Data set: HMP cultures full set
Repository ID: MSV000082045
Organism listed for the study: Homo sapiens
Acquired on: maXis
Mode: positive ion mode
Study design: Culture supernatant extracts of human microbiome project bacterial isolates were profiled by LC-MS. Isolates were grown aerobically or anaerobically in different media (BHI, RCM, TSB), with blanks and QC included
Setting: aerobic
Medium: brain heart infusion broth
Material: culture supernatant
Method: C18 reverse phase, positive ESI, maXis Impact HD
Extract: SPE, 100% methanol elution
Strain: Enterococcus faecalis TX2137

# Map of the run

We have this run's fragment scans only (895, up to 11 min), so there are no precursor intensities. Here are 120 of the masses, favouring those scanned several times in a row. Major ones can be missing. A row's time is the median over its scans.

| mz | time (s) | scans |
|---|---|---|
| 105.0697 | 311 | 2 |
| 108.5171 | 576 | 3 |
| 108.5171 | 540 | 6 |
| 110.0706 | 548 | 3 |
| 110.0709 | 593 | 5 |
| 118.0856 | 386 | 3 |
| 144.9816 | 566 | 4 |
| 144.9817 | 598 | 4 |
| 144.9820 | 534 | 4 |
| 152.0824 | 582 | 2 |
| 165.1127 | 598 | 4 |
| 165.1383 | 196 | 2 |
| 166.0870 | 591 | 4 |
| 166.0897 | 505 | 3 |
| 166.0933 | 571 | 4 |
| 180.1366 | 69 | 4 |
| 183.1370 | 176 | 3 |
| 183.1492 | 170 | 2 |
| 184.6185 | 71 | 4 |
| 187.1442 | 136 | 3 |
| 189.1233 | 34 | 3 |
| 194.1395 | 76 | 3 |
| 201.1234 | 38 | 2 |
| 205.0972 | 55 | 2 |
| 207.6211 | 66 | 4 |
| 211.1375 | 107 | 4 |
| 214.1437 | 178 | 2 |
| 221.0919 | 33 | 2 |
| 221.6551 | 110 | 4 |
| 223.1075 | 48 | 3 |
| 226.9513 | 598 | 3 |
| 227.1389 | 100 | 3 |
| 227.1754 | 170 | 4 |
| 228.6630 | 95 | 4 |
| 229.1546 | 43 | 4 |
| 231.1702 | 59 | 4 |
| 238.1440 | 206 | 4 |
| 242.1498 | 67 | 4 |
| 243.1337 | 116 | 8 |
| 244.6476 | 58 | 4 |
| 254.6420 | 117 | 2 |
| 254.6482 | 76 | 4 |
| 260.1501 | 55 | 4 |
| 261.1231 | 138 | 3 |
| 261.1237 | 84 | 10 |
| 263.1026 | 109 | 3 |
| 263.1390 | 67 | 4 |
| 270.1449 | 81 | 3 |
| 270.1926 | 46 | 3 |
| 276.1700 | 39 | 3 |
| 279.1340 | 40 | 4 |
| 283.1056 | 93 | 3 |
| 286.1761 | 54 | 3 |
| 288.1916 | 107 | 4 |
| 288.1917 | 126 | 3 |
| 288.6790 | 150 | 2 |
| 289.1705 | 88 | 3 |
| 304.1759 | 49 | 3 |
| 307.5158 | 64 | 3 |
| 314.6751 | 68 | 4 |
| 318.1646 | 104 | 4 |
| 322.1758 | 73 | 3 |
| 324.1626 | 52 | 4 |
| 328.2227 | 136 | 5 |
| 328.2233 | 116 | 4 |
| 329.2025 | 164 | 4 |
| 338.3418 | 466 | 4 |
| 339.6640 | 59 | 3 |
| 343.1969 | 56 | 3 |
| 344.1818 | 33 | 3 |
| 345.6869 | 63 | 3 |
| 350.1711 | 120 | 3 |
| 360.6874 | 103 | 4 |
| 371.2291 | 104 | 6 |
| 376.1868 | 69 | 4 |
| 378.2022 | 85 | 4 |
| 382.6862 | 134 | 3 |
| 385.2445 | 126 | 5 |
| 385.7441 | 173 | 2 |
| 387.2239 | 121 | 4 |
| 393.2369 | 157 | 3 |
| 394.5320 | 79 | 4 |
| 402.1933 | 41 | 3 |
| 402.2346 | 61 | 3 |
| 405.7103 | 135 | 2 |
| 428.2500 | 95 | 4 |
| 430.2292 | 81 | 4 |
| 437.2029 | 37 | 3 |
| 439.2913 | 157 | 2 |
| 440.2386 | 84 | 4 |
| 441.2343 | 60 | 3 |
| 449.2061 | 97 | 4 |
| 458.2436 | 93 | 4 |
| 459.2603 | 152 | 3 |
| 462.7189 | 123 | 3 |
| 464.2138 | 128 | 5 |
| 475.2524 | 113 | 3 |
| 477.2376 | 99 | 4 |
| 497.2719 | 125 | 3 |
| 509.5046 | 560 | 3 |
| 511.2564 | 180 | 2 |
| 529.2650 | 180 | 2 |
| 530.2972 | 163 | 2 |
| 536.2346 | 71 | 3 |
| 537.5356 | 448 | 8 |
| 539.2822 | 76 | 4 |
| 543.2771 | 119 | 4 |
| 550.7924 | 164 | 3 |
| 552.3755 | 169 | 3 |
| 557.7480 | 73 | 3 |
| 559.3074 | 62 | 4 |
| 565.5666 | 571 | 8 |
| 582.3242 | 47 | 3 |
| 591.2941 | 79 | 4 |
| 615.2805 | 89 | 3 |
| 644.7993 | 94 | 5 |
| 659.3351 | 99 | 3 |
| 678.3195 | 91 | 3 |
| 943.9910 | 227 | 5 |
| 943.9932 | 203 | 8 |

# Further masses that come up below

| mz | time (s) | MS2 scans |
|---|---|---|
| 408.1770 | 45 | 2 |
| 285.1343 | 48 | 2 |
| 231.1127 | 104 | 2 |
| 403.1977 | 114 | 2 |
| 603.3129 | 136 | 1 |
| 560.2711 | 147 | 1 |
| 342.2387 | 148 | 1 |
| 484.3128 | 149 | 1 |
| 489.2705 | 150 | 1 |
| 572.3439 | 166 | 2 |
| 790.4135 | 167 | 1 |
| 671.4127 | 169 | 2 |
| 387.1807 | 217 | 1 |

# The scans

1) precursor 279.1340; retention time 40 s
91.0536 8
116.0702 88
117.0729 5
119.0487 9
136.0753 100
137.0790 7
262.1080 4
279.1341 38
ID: Neutral formula C14H18N2O4 ([M+H]+); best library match tyrosyl-proline, SMILES NC(Cc1ccc(O)cc1)C(=O)N1CCCC1C(=O)O.
Peaks:
- 279.1341 C14H19N2O4+ (precursor)
- 262.1080 C14H16NO4+
- 136.0753 C8H10NO+ tyrosine immonium
- 119.0487 C8H7O+
- 116.0702 C5H10NO2+ from *N1CCCC1C(=O)O
- 91.0536 C7H7+ benzyl/tropylium

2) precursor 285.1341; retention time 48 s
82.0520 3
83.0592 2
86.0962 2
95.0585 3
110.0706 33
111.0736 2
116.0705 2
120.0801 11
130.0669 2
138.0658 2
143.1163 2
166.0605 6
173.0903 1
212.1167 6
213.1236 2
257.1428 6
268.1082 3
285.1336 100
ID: [M+H]+ of C15H16N4O2; a weak lead is CYCLO(-HIS-PHE), O=C1NC(Cc2cnc[nH]2)C(=O)NC1Cc1ccccc1 or something close to it. Estimated probability 0.69. Likely class: Carboxylic acids and derivatives.
Peaks:
- 285.1336 C15H17N4O2+ (precursor)
- 268.1082 C15H14N3O2+
- 212.1167 C13H14N3+
- 166.0605 C7H8N3O2+
- 138.0658 C6H8N3O+
- 120.0801 C8H10N+
- 116.0705 C5H10NO2+
- 110.0706 C5H8N3+
- 86.0962 C5H12N+
- 83.0592 C4H7N2+

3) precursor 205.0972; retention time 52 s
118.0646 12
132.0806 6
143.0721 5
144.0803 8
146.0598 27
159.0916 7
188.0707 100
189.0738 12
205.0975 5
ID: Level 2: Tryptophan | C11H12N2O2 | [M+H]+ | NC(Cc1c[nH]c2ccccc12)C(=O)O Ambiguous: O=C(O)CNCc1c[nH]c2ccccc12 fits too.
Peaks:
- 205.0975 C11H13N2O2+ (precursor)
- 188.0707 C11H10NO2+
- 159.0916 C10H11N2+
- 146.0598 C9H8NO+
- 144.0803 C10H10N+
- 132.0806 C9H10N+
- 118.0646 C8H8N+

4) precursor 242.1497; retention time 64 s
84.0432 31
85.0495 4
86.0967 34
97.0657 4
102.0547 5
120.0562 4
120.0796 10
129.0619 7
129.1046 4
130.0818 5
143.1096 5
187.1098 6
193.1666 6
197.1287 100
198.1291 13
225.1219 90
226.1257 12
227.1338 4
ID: [M+H]+ of C11H19N3O3; a weak lead is CC(C)CC1NC(=O)C(CCC(N)=O)NC1=O or something close to it. Estimated probability 0.66.
Peaks:
- 225.1219 C11H17N2O3+
- 197.1287 C10H17N2O2+
- 120.0796 C8H10N+
- 120.0562 C6H6N3+
- 102.0547 C4H8NO2+
- 97.0657 C6H9O+
- 86.0967 C5H12N+
- 84.0432 C4H6NO+

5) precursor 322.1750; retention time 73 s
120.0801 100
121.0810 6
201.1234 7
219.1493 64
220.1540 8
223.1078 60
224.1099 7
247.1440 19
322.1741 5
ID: [M+H]+ of C16H23N3O4; probably Val-Phe-Gly, CC(C)C(N)C(=O)NC(Cc1ccccc1)C(=O)NCC(=O)O or a near isomer. Estimated probability 0.78.
Peaks:
- 322.1741 C16H24N3O4+ (precursor)
- 247.1440 C14H19N2O2+
- 223.1078 C11H15N2O3+
- 219.1493 C13H19N2O+
- 201.1234 C9H17N2O3+
- 120.0801 C8H10N+

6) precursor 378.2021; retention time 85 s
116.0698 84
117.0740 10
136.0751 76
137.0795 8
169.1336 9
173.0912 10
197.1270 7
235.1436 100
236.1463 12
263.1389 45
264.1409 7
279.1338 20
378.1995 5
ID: [M+H]+ of C19H27N3O5; a weak lead is Tyr-Val-Pro, CC(C)C(NC(=O)C(N)Cc1ccc(O)cc1)C(=O)N1CCCC1C(=O)O or something close to it. Estimated probability 0.70.
Peaks:
- 279.1338 C14H19N2O4+
- 263.1389 C14H19N2O3+
- 235.1436 C13H19N2O2+
- 197.1270 C10H17N2O2+
- 173.0912 C7H13N2O3+
- 169.1336 C9H17N2O+
- 136.0751 C8H10NO+
- 116.0698 C5H10NO2+

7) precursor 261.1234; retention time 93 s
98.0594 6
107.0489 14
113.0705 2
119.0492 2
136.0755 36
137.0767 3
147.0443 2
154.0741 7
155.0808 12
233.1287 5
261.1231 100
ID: Level 3: C14H16N2O3 | [M+H]+ | cyclo(tyrosyl-prolyl) or isomer | c1(CC2N=C(O)C3CCCN3C2=O)ccc(O)cc1.
Peaks:
- 261.1231 C14H17N2O3+ (precursor)
- 233.1287 C13H17N2O2+
- 155.0808 C7H11N2O2+
- 154.0741 C7H10N2O2+•
- 147.0443 C9H7O2+
- 136.0755 C8H10NO+
- 119.0492 C8H7O+
- 113.0705 C5H9N2O+
- 107.0489 C7H7O+
- 98.0594 C5H8NO+

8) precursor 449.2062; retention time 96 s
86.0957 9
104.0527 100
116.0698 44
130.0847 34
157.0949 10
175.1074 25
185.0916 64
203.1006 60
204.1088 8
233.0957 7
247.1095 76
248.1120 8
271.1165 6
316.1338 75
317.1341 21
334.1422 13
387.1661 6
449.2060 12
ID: [M+H]+ of C18H32N4O7S; probably CSCCC(NC(=O)C(NC(=O)C(N)C(C)O)C(C)O)C(=O)N1CCCC1C(=O)O or a near isomer. Estimated probability 0.78.
Peaks:
- 449.2060 C18H33N4O7S+ (precursor)
- 387.1661 C16H27N4O5S+
- 334.1422 C13H24N3O5S+
- 317.1341 C13H21N2O7+
- 247.1095 C10H19N2O3S+
- 203.1006 C8H15N2O4+
- 185.0916 C8H13N2O3+
- 175.1074 C7H15N2O3+
- 116.0698 C5H10NO2+
- 104.0527 C4H10NS+
- 86.0957 C5H12N+

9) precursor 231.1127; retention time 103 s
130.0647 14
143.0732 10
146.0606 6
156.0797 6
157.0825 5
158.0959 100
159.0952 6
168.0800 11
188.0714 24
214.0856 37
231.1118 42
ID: Tetrahydroharman-3-carboxylic acid, C13H14N2O2, [M+H]+, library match (level 2). SMILES CC1NC(C(=O)O)Cc2c1[nH]c1ccccc21.
Peaks:
- 231.1118 C13H15N2O2+ (precursor)
- 214.0856 C13H12NO2+
- 188.0714 C11H10NO2+
- 168.0800 C12H10N+
- 158.0959 C11H12N+
- 146.0606 C9H8NO+
- 143.0732 C10H9N+•
- 130.0647 C9H8N+ indolylmethyl (quinolinium)

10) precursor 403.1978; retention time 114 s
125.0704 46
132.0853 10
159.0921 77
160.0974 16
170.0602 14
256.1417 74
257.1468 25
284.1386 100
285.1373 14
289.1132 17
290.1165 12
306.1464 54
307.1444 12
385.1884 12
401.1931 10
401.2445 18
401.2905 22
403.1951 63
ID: [M+H]+ of C20H26N4O5; a weak lead is CC(O)C(NC(=O)C(Cc1c[nH]c2ccccc12)NC(=O)C1CCCN1)C(=O)O or something close to it. Estimated probability 0.63. Likely class: Carboxylic acids and derivatives.
Peaks:
- 403.1951 C20H27N4O5+ (precursor)
- 385.1884 C20H25N4O4+
- 307.1444 C19H19N2O2+
- 290.1165 C19H16NO2+
- 285.1373 C17H19NO3+•
- 284.1386 C16H18N3O2+
- 256.1417 C12H20N2O4+•
- 170.0602 C11H8NO+
- 159.0921 C10H11N2+
- 125.0704 C6H9N2O+

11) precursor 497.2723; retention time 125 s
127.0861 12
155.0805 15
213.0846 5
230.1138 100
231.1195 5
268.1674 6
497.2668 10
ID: [M+H]+ of C22H36N6O7; a weak lead is CCC(C)C(NC(=O)C1CCCN1C(=O)CN)C(=O)N1CCCC1C(=O)NC(CC(N)=O)C(=O)O or something close to it. Estimated probability 0.52.
Peaks:
- 497.2668 C22H37N6O7+ (precursor)
- 230.1138 C9H16N3O4+
- 155.0805 C7H11N2O2+
- 127.0861 C6H11N2O+

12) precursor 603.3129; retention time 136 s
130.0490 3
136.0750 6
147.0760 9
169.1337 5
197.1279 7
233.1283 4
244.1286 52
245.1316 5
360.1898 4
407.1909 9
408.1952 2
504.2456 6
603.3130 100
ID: [M+H]+ of C29H42N6O8; probably CC(C)C(N)C(=O)N1CCCC1C(=O)NC(Cc1ccc(O)cc1)C(=O)N1CCCC1C(=O)NC(CCC(N)=O)C(=O)O or a near isomer. Estimated probability 0.77.
Peaks:
- 603.3130 C29H43N6O8+ (precursor)
- 504.2456 C24H34N5O7+
- 407.1909 C19H27N4O6+
- 360.1898 C19H26N3O4+
- 244.1286 C10H18N3O4+
- 233.1283 C13H17N2O2+
- 197.1279 C10H17N2O2+
- 169.1337 C9H17N2O+
- 147.0760 C5H11N2O3+
- 136.0750 C8H10NO+
- 130.0490 C5H8NO3+

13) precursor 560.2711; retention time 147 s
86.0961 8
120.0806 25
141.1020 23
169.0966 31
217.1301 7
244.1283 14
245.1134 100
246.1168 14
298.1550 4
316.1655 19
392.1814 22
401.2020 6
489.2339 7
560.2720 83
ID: [M+H]+ of C27H37N5O8; probably CC(N)C(=O)N1CCCC1C(=O)NC(Cc1ccccc1)C(=O)N1CCCC1C(=O)NC(CCC(=O)O)C(=O)O or a near isomer. Estimated probability 0.75.
Peaks:
- 560.2720 C27H38N5O8+ (precursor)
- 489.2339 C24H33N4O7+
- 401.2020 C17H29N4O7+
- 392.1814 C19H26N3O6+
- 316.1655 C17H22N3O3+
- 298.1550 C17H20N3O2+
- 245.1134 C10H17N2O5+
- 244.1283 C10H18N3O4+
- 169.0966 C8H13N2O2+
- 141.1020 C7H13N2O+
- 120.0806 C8H10N+
- 86.0961 C5H12N+

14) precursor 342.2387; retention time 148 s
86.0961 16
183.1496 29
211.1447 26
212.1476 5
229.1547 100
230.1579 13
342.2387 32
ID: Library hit: diprotin A; C17H31N3O4; [M+H]+; CCC(C)C(N)C(=O)N1CCCC1C(=O)NC(C(=O)O)C(C)CC. Isomers are not excluded.
Peaks:
- 342.2387 C17H32N3O4+ (precursor)
- 229.1547 C11H21N2O3+
- 211.1447 C11H19N2O2+
- 183.1496 C10H19N2O+
- 86.0961 C5H12N+

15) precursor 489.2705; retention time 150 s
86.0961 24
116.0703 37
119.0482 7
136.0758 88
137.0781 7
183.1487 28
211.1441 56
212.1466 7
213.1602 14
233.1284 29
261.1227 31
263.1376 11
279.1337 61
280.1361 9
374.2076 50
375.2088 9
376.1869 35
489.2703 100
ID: [M+H]+ of C25H36N4O6; a weak lead is CC(C)CC(N)C(=O)N1CCCC1C(=O)NC(Cc1ccc(O)cc1)C(=O)N1CCCC1C(=O)O or something close to it. Estimated probability 0.52. Likely class: Polypeptides.
Peaks:
- 489.2703 C25H37N4O6+ (precursor)
- 374.2076 C20H28N3O4+
- 279.1337 C14H19N2O4+
- 263.1376 C14H19N2O3+
- 261.1227 C14H17N2O3+
- 233.1284 C13H17N2O2+
- 213.1602 C11H21N2O2+
- 211.1441 C11H19N2O2+
- 183.1487 C10H19N2O+
- 136.0758 C8H10NO+
- 119.0482 C8H7O+
- 116.0703 C5H10NO2+
- 86.0961 C5H12N+
Candidates for C25H36N4O6 [M+H]+, with the chance of each:
- CC(C)CC(N)C(=O)N1CCCC1C(=O)NC(Cc1ccc(O)cc1)C(=O)N1CCCC1C(=O)O: 34%
- CCC(C)C(N)C(=O)N1CCCC1C(=O)NC(Cc1ccc(O)cc1)C(=O)N1CCCC1C(=O)O (in silico): 6%
- none of these: 60%

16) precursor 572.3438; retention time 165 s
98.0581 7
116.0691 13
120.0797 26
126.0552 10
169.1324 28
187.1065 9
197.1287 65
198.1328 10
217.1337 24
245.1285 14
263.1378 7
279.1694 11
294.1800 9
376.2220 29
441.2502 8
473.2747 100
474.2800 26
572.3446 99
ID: [M+H]+ of C30H45N5O6; a weak lead is CC(C)CC(NC(=O)C(Cc1ccccc1)NC(=O)C1CCCN1C(=O)C1CCCN1C(=O)C(N)C(C)C)C(=O)O or something close to it. Estimated probability 0.54.
Peaks:
- 572.3446 C30H46N5O6+ (precursor)
- 473.2747 C25H37N4O5+
- 376.2220 C20H30N3O4+
- 294.1800 C15H24N3O3+
- 279.1694 C15H23N2O3+
- 263.1378 C14H19N2O3+
- 245.1285 C14H17N2O2+
- 217.1337 C13H17N2O+
- 197.1287 C10H17N2O2+
- 187.1065 C8H15N2O3+
- 169.1324 C9H17N2O+
- 126.0552 C6H8NO2+
- 120.0797 C8H10N+

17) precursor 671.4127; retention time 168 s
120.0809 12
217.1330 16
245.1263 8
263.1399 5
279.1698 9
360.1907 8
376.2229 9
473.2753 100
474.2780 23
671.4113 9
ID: [M+H]+ of C35H54N6O7; a weak lead is CC(C)CC(NC(=O)C(Cc1ccccc1)NC(=O)C1CCCN1C(=O)C1CCCN1C(=O)C(NC(=O)C(N)C(C)C)C(C)C)C(=O)O or something close to it. Estimated probability 0.58.
Peaks:
- 671.4113 C35H55N6O7+ (precursor)
- 473.2753 C25H37N4O5+
- 376.2229 C20H30N3O4+
- 360.1907 C19H26N3O4+
- 279.1698 C15H23N2O3+
- 263.1399 C14H19N2O3+
- 217.1330 C13H17N2O+
- 120.0809 C8H10N+

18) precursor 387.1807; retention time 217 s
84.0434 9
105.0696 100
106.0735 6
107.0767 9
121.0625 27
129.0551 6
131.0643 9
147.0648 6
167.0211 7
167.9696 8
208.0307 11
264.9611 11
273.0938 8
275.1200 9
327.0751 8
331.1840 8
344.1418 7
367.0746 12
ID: Tentatively Cc1ccc(C2OC3COC(c4ccc(C)cc4)OC3C(C(O)CO)O2)cc1 (C22H26O6, [M+H]+). Estimated probability 0.68.
Peaks:
- 147.0648 C6H11O4+
- 129.0551 C6H9O3+
- 105.0696 C8H9+
Candidates for C22H26O6 [M+H]+, with the chance of each:
- Cc1ccc(C2OC3COC(c4ccc(C)cc4)OC3C(C(O)CO)O2)cc1: 68%
- none of these: 32%

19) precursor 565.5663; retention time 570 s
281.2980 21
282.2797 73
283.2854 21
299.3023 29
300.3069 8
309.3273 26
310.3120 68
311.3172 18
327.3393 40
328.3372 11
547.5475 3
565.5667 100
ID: [M+H]+ of C36H72N2O2; probably N-[2-(hexadecanoylamino)ethyl]octadecanamide, CCCCCCCCCCCCCCCCCC(=O)NCCNC(=O)CCCCCCCCCCCCCCC or a near isomer. Estimated probability 0.74. Likely class: Fatty Acyls. A better scan would help confirm this.
Peaks:
- 565.5667 C36H73N2O2+ (precursor)
- 310.3120 C20H40NO+
- 309.3273 C20H41N2+
- 282.2797 C18H36NO+

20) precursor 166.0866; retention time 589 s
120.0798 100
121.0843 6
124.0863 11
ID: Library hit: Phenylalanine; C9H11NO2; [M+H]+; NC(Cc1ccccc1)C(=O)O.
Peaks:
- 120.0798 C8H10N+

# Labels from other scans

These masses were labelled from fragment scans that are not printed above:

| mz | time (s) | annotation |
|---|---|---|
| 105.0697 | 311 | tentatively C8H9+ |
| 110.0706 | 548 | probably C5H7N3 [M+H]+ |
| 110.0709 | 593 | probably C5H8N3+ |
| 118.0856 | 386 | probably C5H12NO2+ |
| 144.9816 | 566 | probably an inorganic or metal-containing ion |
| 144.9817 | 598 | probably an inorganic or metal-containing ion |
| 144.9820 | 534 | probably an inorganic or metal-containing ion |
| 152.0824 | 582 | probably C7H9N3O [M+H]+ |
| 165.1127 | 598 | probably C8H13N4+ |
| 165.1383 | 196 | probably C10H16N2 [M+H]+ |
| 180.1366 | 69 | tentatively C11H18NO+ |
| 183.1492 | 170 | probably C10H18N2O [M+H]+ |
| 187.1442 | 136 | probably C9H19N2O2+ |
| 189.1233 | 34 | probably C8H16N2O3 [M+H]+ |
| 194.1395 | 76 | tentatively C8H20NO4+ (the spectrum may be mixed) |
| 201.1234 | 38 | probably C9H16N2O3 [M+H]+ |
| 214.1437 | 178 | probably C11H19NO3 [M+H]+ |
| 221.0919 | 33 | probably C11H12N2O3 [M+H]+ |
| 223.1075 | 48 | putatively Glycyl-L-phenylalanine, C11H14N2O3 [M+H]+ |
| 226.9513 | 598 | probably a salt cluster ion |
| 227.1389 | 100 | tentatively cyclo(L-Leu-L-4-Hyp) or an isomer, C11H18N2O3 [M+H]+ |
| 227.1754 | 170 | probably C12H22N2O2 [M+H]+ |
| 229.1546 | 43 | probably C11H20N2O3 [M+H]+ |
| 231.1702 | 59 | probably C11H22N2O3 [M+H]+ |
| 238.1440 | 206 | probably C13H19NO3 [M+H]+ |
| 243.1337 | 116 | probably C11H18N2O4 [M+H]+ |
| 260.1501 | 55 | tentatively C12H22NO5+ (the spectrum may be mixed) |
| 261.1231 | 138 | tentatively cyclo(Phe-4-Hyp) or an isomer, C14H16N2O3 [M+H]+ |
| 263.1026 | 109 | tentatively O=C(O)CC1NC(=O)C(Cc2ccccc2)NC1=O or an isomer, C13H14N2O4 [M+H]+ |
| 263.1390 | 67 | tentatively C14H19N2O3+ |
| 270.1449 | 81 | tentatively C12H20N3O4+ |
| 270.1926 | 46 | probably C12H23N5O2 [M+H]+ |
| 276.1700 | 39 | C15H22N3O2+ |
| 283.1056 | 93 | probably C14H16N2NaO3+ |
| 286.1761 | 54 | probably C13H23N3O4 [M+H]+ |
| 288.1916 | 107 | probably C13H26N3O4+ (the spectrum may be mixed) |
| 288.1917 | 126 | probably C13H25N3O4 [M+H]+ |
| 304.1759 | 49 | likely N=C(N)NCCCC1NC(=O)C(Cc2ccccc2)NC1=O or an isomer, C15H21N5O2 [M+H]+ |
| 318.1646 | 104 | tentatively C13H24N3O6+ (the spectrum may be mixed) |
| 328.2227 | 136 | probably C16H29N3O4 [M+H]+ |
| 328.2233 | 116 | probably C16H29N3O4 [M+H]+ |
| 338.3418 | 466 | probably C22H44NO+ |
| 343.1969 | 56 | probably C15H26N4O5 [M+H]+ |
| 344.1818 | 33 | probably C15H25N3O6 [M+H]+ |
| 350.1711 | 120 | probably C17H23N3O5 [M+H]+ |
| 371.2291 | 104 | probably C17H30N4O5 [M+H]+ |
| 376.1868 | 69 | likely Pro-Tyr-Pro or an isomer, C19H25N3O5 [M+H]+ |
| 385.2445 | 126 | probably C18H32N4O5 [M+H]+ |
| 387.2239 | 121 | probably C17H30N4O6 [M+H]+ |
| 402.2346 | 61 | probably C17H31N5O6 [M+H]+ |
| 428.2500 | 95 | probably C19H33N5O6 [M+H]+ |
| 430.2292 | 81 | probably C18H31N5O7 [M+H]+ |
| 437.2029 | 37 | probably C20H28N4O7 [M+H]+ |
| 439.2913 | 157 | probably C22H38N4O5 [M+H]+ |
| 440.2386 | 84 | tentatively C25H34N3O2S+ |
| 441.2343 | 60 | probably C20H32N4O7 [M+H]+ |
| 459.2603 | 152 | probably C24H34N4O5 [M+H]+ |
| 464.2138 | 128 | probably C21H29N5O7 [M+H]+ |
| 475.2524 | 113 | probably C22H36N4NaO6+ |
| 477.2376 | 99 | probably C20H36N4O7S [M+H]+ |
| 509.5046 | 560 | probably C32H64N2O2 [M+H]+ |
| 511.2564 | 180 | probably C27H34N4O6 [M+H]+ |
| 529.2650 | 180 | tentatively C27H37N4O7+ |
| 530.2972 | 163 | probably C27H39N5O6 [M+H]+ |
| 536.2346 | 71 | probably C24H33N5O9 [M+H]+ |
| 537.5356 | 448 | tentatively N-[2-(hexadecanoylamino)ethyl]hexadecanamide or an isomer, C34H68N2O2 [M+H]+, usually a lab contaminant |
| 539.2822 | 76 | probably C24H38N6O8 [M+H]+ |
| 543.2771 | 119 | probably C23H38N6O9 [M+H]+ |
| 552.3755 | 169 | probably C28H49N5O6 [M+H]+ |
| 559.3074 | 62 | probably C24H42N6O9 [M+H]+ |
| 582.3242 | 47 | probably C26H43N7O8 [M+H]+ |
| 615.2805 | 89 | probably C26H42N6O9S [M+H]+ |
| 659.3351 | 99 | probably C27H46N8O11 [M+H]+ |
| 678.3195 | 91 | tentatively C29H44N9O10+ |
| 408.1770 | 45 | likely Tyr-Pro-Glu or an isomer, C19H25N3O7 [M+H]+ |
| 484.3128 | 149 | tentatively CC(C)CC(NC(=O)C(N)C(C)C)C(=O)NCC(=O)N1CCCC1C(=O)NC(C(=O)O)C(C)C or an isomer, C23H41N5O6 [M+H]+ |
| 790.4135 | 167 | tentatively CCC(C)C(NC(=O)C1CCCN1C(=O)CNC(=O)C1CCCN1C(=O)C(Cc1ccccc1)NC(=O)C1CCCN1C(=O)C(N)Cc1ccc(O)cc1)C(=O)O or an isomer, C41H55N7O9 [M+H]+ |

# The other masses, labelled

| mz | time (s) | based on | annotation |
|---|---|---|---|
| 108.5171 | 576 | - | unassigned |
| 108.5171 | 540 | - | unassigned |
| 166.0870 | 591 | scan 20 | putatively Phenylalanine, C9H11NO2 [M+H]+ |
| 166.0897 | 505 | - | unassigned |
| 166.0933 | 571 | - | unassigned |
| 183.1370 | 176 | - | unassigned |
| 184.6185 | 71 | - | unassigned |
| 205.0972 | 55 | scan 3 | putatively Tryptophan or an isomer, C11H12N2O2 [M+H]+ |
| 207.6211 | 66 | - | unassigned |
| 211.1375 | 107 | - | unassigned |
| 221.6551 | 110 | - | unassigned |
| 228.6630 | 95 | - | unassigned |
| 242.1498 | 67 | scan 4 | tentatively CC(C)CC1NC(=O)C(CCC(N)=O)NC1=O or an isomer, C11H19N3O3 [M+H]+ |
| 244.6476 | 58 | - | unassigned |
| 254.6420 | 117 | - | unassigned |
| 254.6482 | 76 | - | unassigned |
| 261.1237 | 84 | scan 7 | tentatively cyclo(tyrosyl-prolyl) or an isomer, C14H16N2O3 [M+H]+ |
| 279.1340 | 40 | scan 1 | putatively tyrosyl-proline, C14H18N2O4 [M+H]+ |
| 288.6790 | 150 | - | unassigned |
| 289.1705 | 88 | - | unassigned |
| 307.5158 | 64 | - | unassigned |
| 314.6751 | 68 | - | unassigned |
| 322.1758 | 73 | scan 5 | likely Val-Phe-Gly or an isomer, C16H23N3O4 [M+H]+ |
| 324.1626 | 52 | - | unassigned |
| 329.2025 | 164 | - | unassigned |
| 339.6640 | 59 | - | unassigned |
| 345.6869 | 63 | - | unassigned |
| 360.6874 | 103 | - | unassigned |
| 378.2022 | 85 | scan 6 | tentatively Tyr-Val-Pro or an isomer, C19H27N3O5 [M+H]+ |
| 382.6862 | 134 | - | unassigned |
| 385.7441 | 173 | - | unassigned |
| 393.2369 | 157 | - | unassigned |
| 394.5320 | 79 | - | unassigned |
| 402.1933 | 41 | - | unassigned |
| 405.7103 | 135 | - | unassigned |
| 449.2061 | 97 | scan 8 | likely CSCCC(NC(=O)C(NC(=O)C(N)C(C)O)C(C)O)C(=O)N1CCCC1C(=O)O or an isomer, C18H32N4O7S [M+H]+ |
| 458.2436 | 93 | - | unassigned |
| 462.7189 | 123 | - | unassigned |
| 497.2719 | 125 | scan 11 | tentatively CCC(C)C(NC(=O)C1CCCN1C(=O)CN)C(=O)N1CCCC1C(=O)NC(CC(N)=O)C(=O)O or an isomer, C22H36N6O7 [M+H]+ |
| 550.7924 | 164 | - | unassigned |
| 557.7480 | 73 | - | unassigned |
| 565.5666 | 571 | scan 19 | likely N-[2-(hexadecanoylamino)ethyl]octadecanamide or an isomer, C36H72N2O2 [M+H]+, usually a lab contaminant |
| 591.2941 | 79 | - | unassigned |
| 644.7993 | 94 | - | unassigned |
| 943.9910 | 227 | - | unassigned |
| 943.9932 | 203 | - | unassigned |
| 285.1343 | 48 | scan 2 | tentatively CYCLO(-HIS-PHE) or an isomer, C15H16N4O2 [M+H]+ |
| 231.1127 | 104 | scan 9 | putatively Tetrahydroharman-3-carboxylic acid, C13H14N2O2 [M+H]+ |
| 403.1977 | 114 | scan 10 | tentatively CC(O)C(NC(=O)C(Cc1c[nH]c2ccccc12)NC(=O)C1CCCN1)C(=O)O or an isomer, C20H26N4O5 [M+H]+ |
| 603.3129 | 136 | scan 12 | likely CC(C)C(N)C(=O)N1CCCC1C(=O)NC(Cc1ccc(O)cc1)C(=O)N1CCCC1C(=O)NC(CCC(N)=O)C(=O)O or an isomer, C29H42N6O8 [M+H]+ |
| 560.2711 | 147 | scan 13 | likely CC(N)C(=O)N1CCCC1C(=O)NC(Cc1ccccc1)C(=O)N1CCCC1C(=O)NC(CCC(=O)O)C(=O)O or an isomer, C27H37N5O8 [M+H]+ |
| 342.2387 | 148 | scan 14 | putatively diprotin A or an isomer, C17H31N3O4 [M+H]+ |
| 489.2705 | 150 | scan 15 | tentatively CC(C)CC(N)C(=O)N1CCCC1C(=O)NC(Cc1ccc(O)cc1)C(=O)N1CCCC1C(=O)O or an isomer, C25H36N4O6 [M+H]+ |
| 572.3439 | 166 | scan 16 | tentatively CC(C)CC(NC(=O)C(Cc1ccccc1)NC(=O)C1CCCN1C(=O)C1CCCN1C(=O)C(N)C(C)C)C(=O)O or an isomer, C30H45N5O6 [M+H]+ |
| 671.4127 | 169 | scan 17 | tentatively CC(C)CC(NC(=O)C(Cc1ccccc1)NC(=O)C1CCCN1C(=O)C1CCCN1C(=O)C(NC(=O)C(N)C(C)C)C(C)C)C(=O)O or an isomer, C35H54N6O7 [M+H]+ |
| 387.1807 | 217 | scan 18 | tentatively Cc1ccc(C2OC3COC(c4ccc(C)cc4)OC3C(C(O)CO)O2)cc1, C22H26O6 [M+H]+ |

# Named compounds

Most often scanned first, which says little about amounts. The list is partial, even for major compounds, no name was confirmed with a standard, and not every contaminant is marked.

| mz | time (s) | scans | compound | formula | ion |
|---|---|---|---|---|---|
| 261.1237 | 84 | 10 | tentatively cyclo(tyrosyl-prolyl) or an isomer | C14H16N2O3 | [M+H]+ |
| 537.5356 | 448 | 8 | tentatively N-[2-(hexadecanoylamino)ethyl]hexadecanamide or an isomer, usually a lab contaminant | C34H68N2O2 | [M+H]+ |
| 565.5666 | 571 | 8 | likely N-[2-(hexadecanoylamino)ethyl]octadecanamide or an isomer, usually a lab contaminant | C36H72N2O2 | [M+H]+ |
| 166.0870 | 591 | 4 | putatively Phenylalanine | C9H11NO2 | [M+H]+ |
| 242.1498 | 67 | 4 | tentatively CC(C)CC1NC(=O)C(CCC(N)=O)NC1=O or an isomer | C11H19N3O3 | [M+H]+ |
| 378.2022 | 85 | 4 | tentatively Tyr-Val-Pro or an isomer | C19H27N3O5 | [M+H]+ |
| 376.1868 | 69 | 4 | likely Pro-Tyr-Pro or an isomer | C19H25N3O5 | [M+H]+ |
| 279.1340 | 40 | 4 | putatively tyrosyl-proline | C14H18N2O4 | [M+H]+ |
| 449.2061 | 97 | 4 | likely CSCCC(NC(=O)C(NC(=O)C(N)C(C)O)C(C)O)C(=O)N1CCCC1C(=O)O or an isomer | C18H32N4O7S | [M+H]+ |
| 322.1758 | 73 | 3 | likely Val-Phe-Gly or an isomer | C16H23N3O4 | [M+H]+ |
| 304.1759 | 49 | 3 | likely N=C(N)NCCCC1NC(=O)C(Cc2ccccc2)NC1=O or an isomer | C15H21N5O2 | [M+H]+ |
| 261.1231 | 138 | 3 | tentatively cyclo(Phe-4-Hyp) or an isomer | C14H16N2O3 | [M+H]+ |
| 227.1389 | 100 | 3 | tentatively cyclo(L-Leu-L-4-Hyp) or an isomer | C11H18N2O3 | [M+H]+ |
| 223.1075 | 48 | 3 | putatively Glycyl-L-phenylalanine | C11H14N2O3 | [M+H]+ |
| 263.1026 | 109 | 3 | tentatively O=C(O)CC1NC(=O)C(Cc2ccccc2)NC1=O or an isomer | C13H14N2O4 | [M+H]+ |
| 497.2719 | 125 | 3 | tentatively CCC(C)C(NC(=O)C1CCCN1C(=O)CN)C(=O)N1CCCC1C(=O)NC(CC(N)=O)C(=O)O or an isomer | C22H36N6O7 | [M+H]+ |
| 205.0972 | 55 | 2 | putatively Tryptophan or an isomer | C11H12N2O2 | [M+H]+ |
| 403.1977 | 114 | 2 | tentatively CC(O)C(NC(=O)C(Cc1c[nH]c2ccccc12)NC(=O)C1CCCN1)C(=O)O or an isomer | C20H26N4O5 | [M+H]+ |
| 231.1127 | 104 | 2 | putatively Tetrahydroharman-3-carboxylic acid | C13H14N2O2 | [M+H]+ |
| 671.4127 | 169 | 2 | tentatively CC(C)CC(NC(=O)C(Cc1ccccc1)NC(=O)C1CCCN1C(=O)C1CCCN1C(=O)C(NC(=O)C(N)C(C)C)C(C)C)C(=O)O or an isomer | C35H54N6O7 | [M+H]+ |
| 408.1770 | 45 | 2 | likely Tyr-Pro-Glu or an isomer | C19H25N3O7 | [M+H]+ |
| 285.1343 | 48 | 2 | tentatively CYCLO(-HIS-PHE) or an isomer | C15H16N4O2 | [M+H]+ |
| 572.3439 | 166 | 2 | tentatively CC(C)CC(NC(=O)C(Cc1ccccc1)NC(=O)C1CCCN1C(=O)C1CCCN1C(=O)C(N)C(C)C)C(=O)O or an isomer | C30H45N5O6 | [M+H]+ |
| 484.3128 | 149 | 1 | tentatively CC(C)CC(NC(=O)C(N)C(C)C)C(=O)NCC(=O)N1CCCC1C(=O)NC(C(=O)O)C(C)C or an isomer | C23H41N5O6 | [M+H]+ |
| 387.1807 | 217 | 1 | tentatively Cc1ccc(C2OC3COC(c4ccc(C)cc4)OC3C(C(O)CO)O2)cc1 | C22H26O6 | [M+H]+ |
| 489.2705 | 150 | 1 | tentatively CC(C)CC(N)C(=O)N1CCCC1C(=O)NC(Cc1ccc(O)cc1)C(=O)N1CCCC1C(=O)O or an isomer | C25H36N4O6 | [M+H]+ |
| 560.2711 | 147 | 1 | likely CC(N)C(=O)N1CCCC1C(=O)NC(Cc1ccccc1)C(=O)N1CCCC1C(=O)NC(CCC(=O)O)C(=O)O or an isomer | C27H37N5O8 | [M+H]+ |
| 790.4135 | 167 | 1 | tentatively CCC(C)C(NC(=O)C1CCCN1C(=O)CNC(=O)C1CCCN1C(=O)C(Cc1ccccc1)NC(=O)C1CCCN1C(=O)C(N)Cc1ccc(O)cc1)C(=O)O or an isomer | C41H55N7O9 | [M+H]+ |
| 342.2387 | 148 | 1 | putatively diprotin A or an isomer | C17H31N3O4 | [M+H]+ |
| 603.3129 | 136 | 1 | likely CC(C)C(N)C(=O)N1CCCC1C(=O)NC(Cc1ccc(O)cc1)C(=O)N1CCCC1C(=O)NC(CCC(N)=O)C(=O)O or an isomer | C29H42N6O8 | [M+H]+ |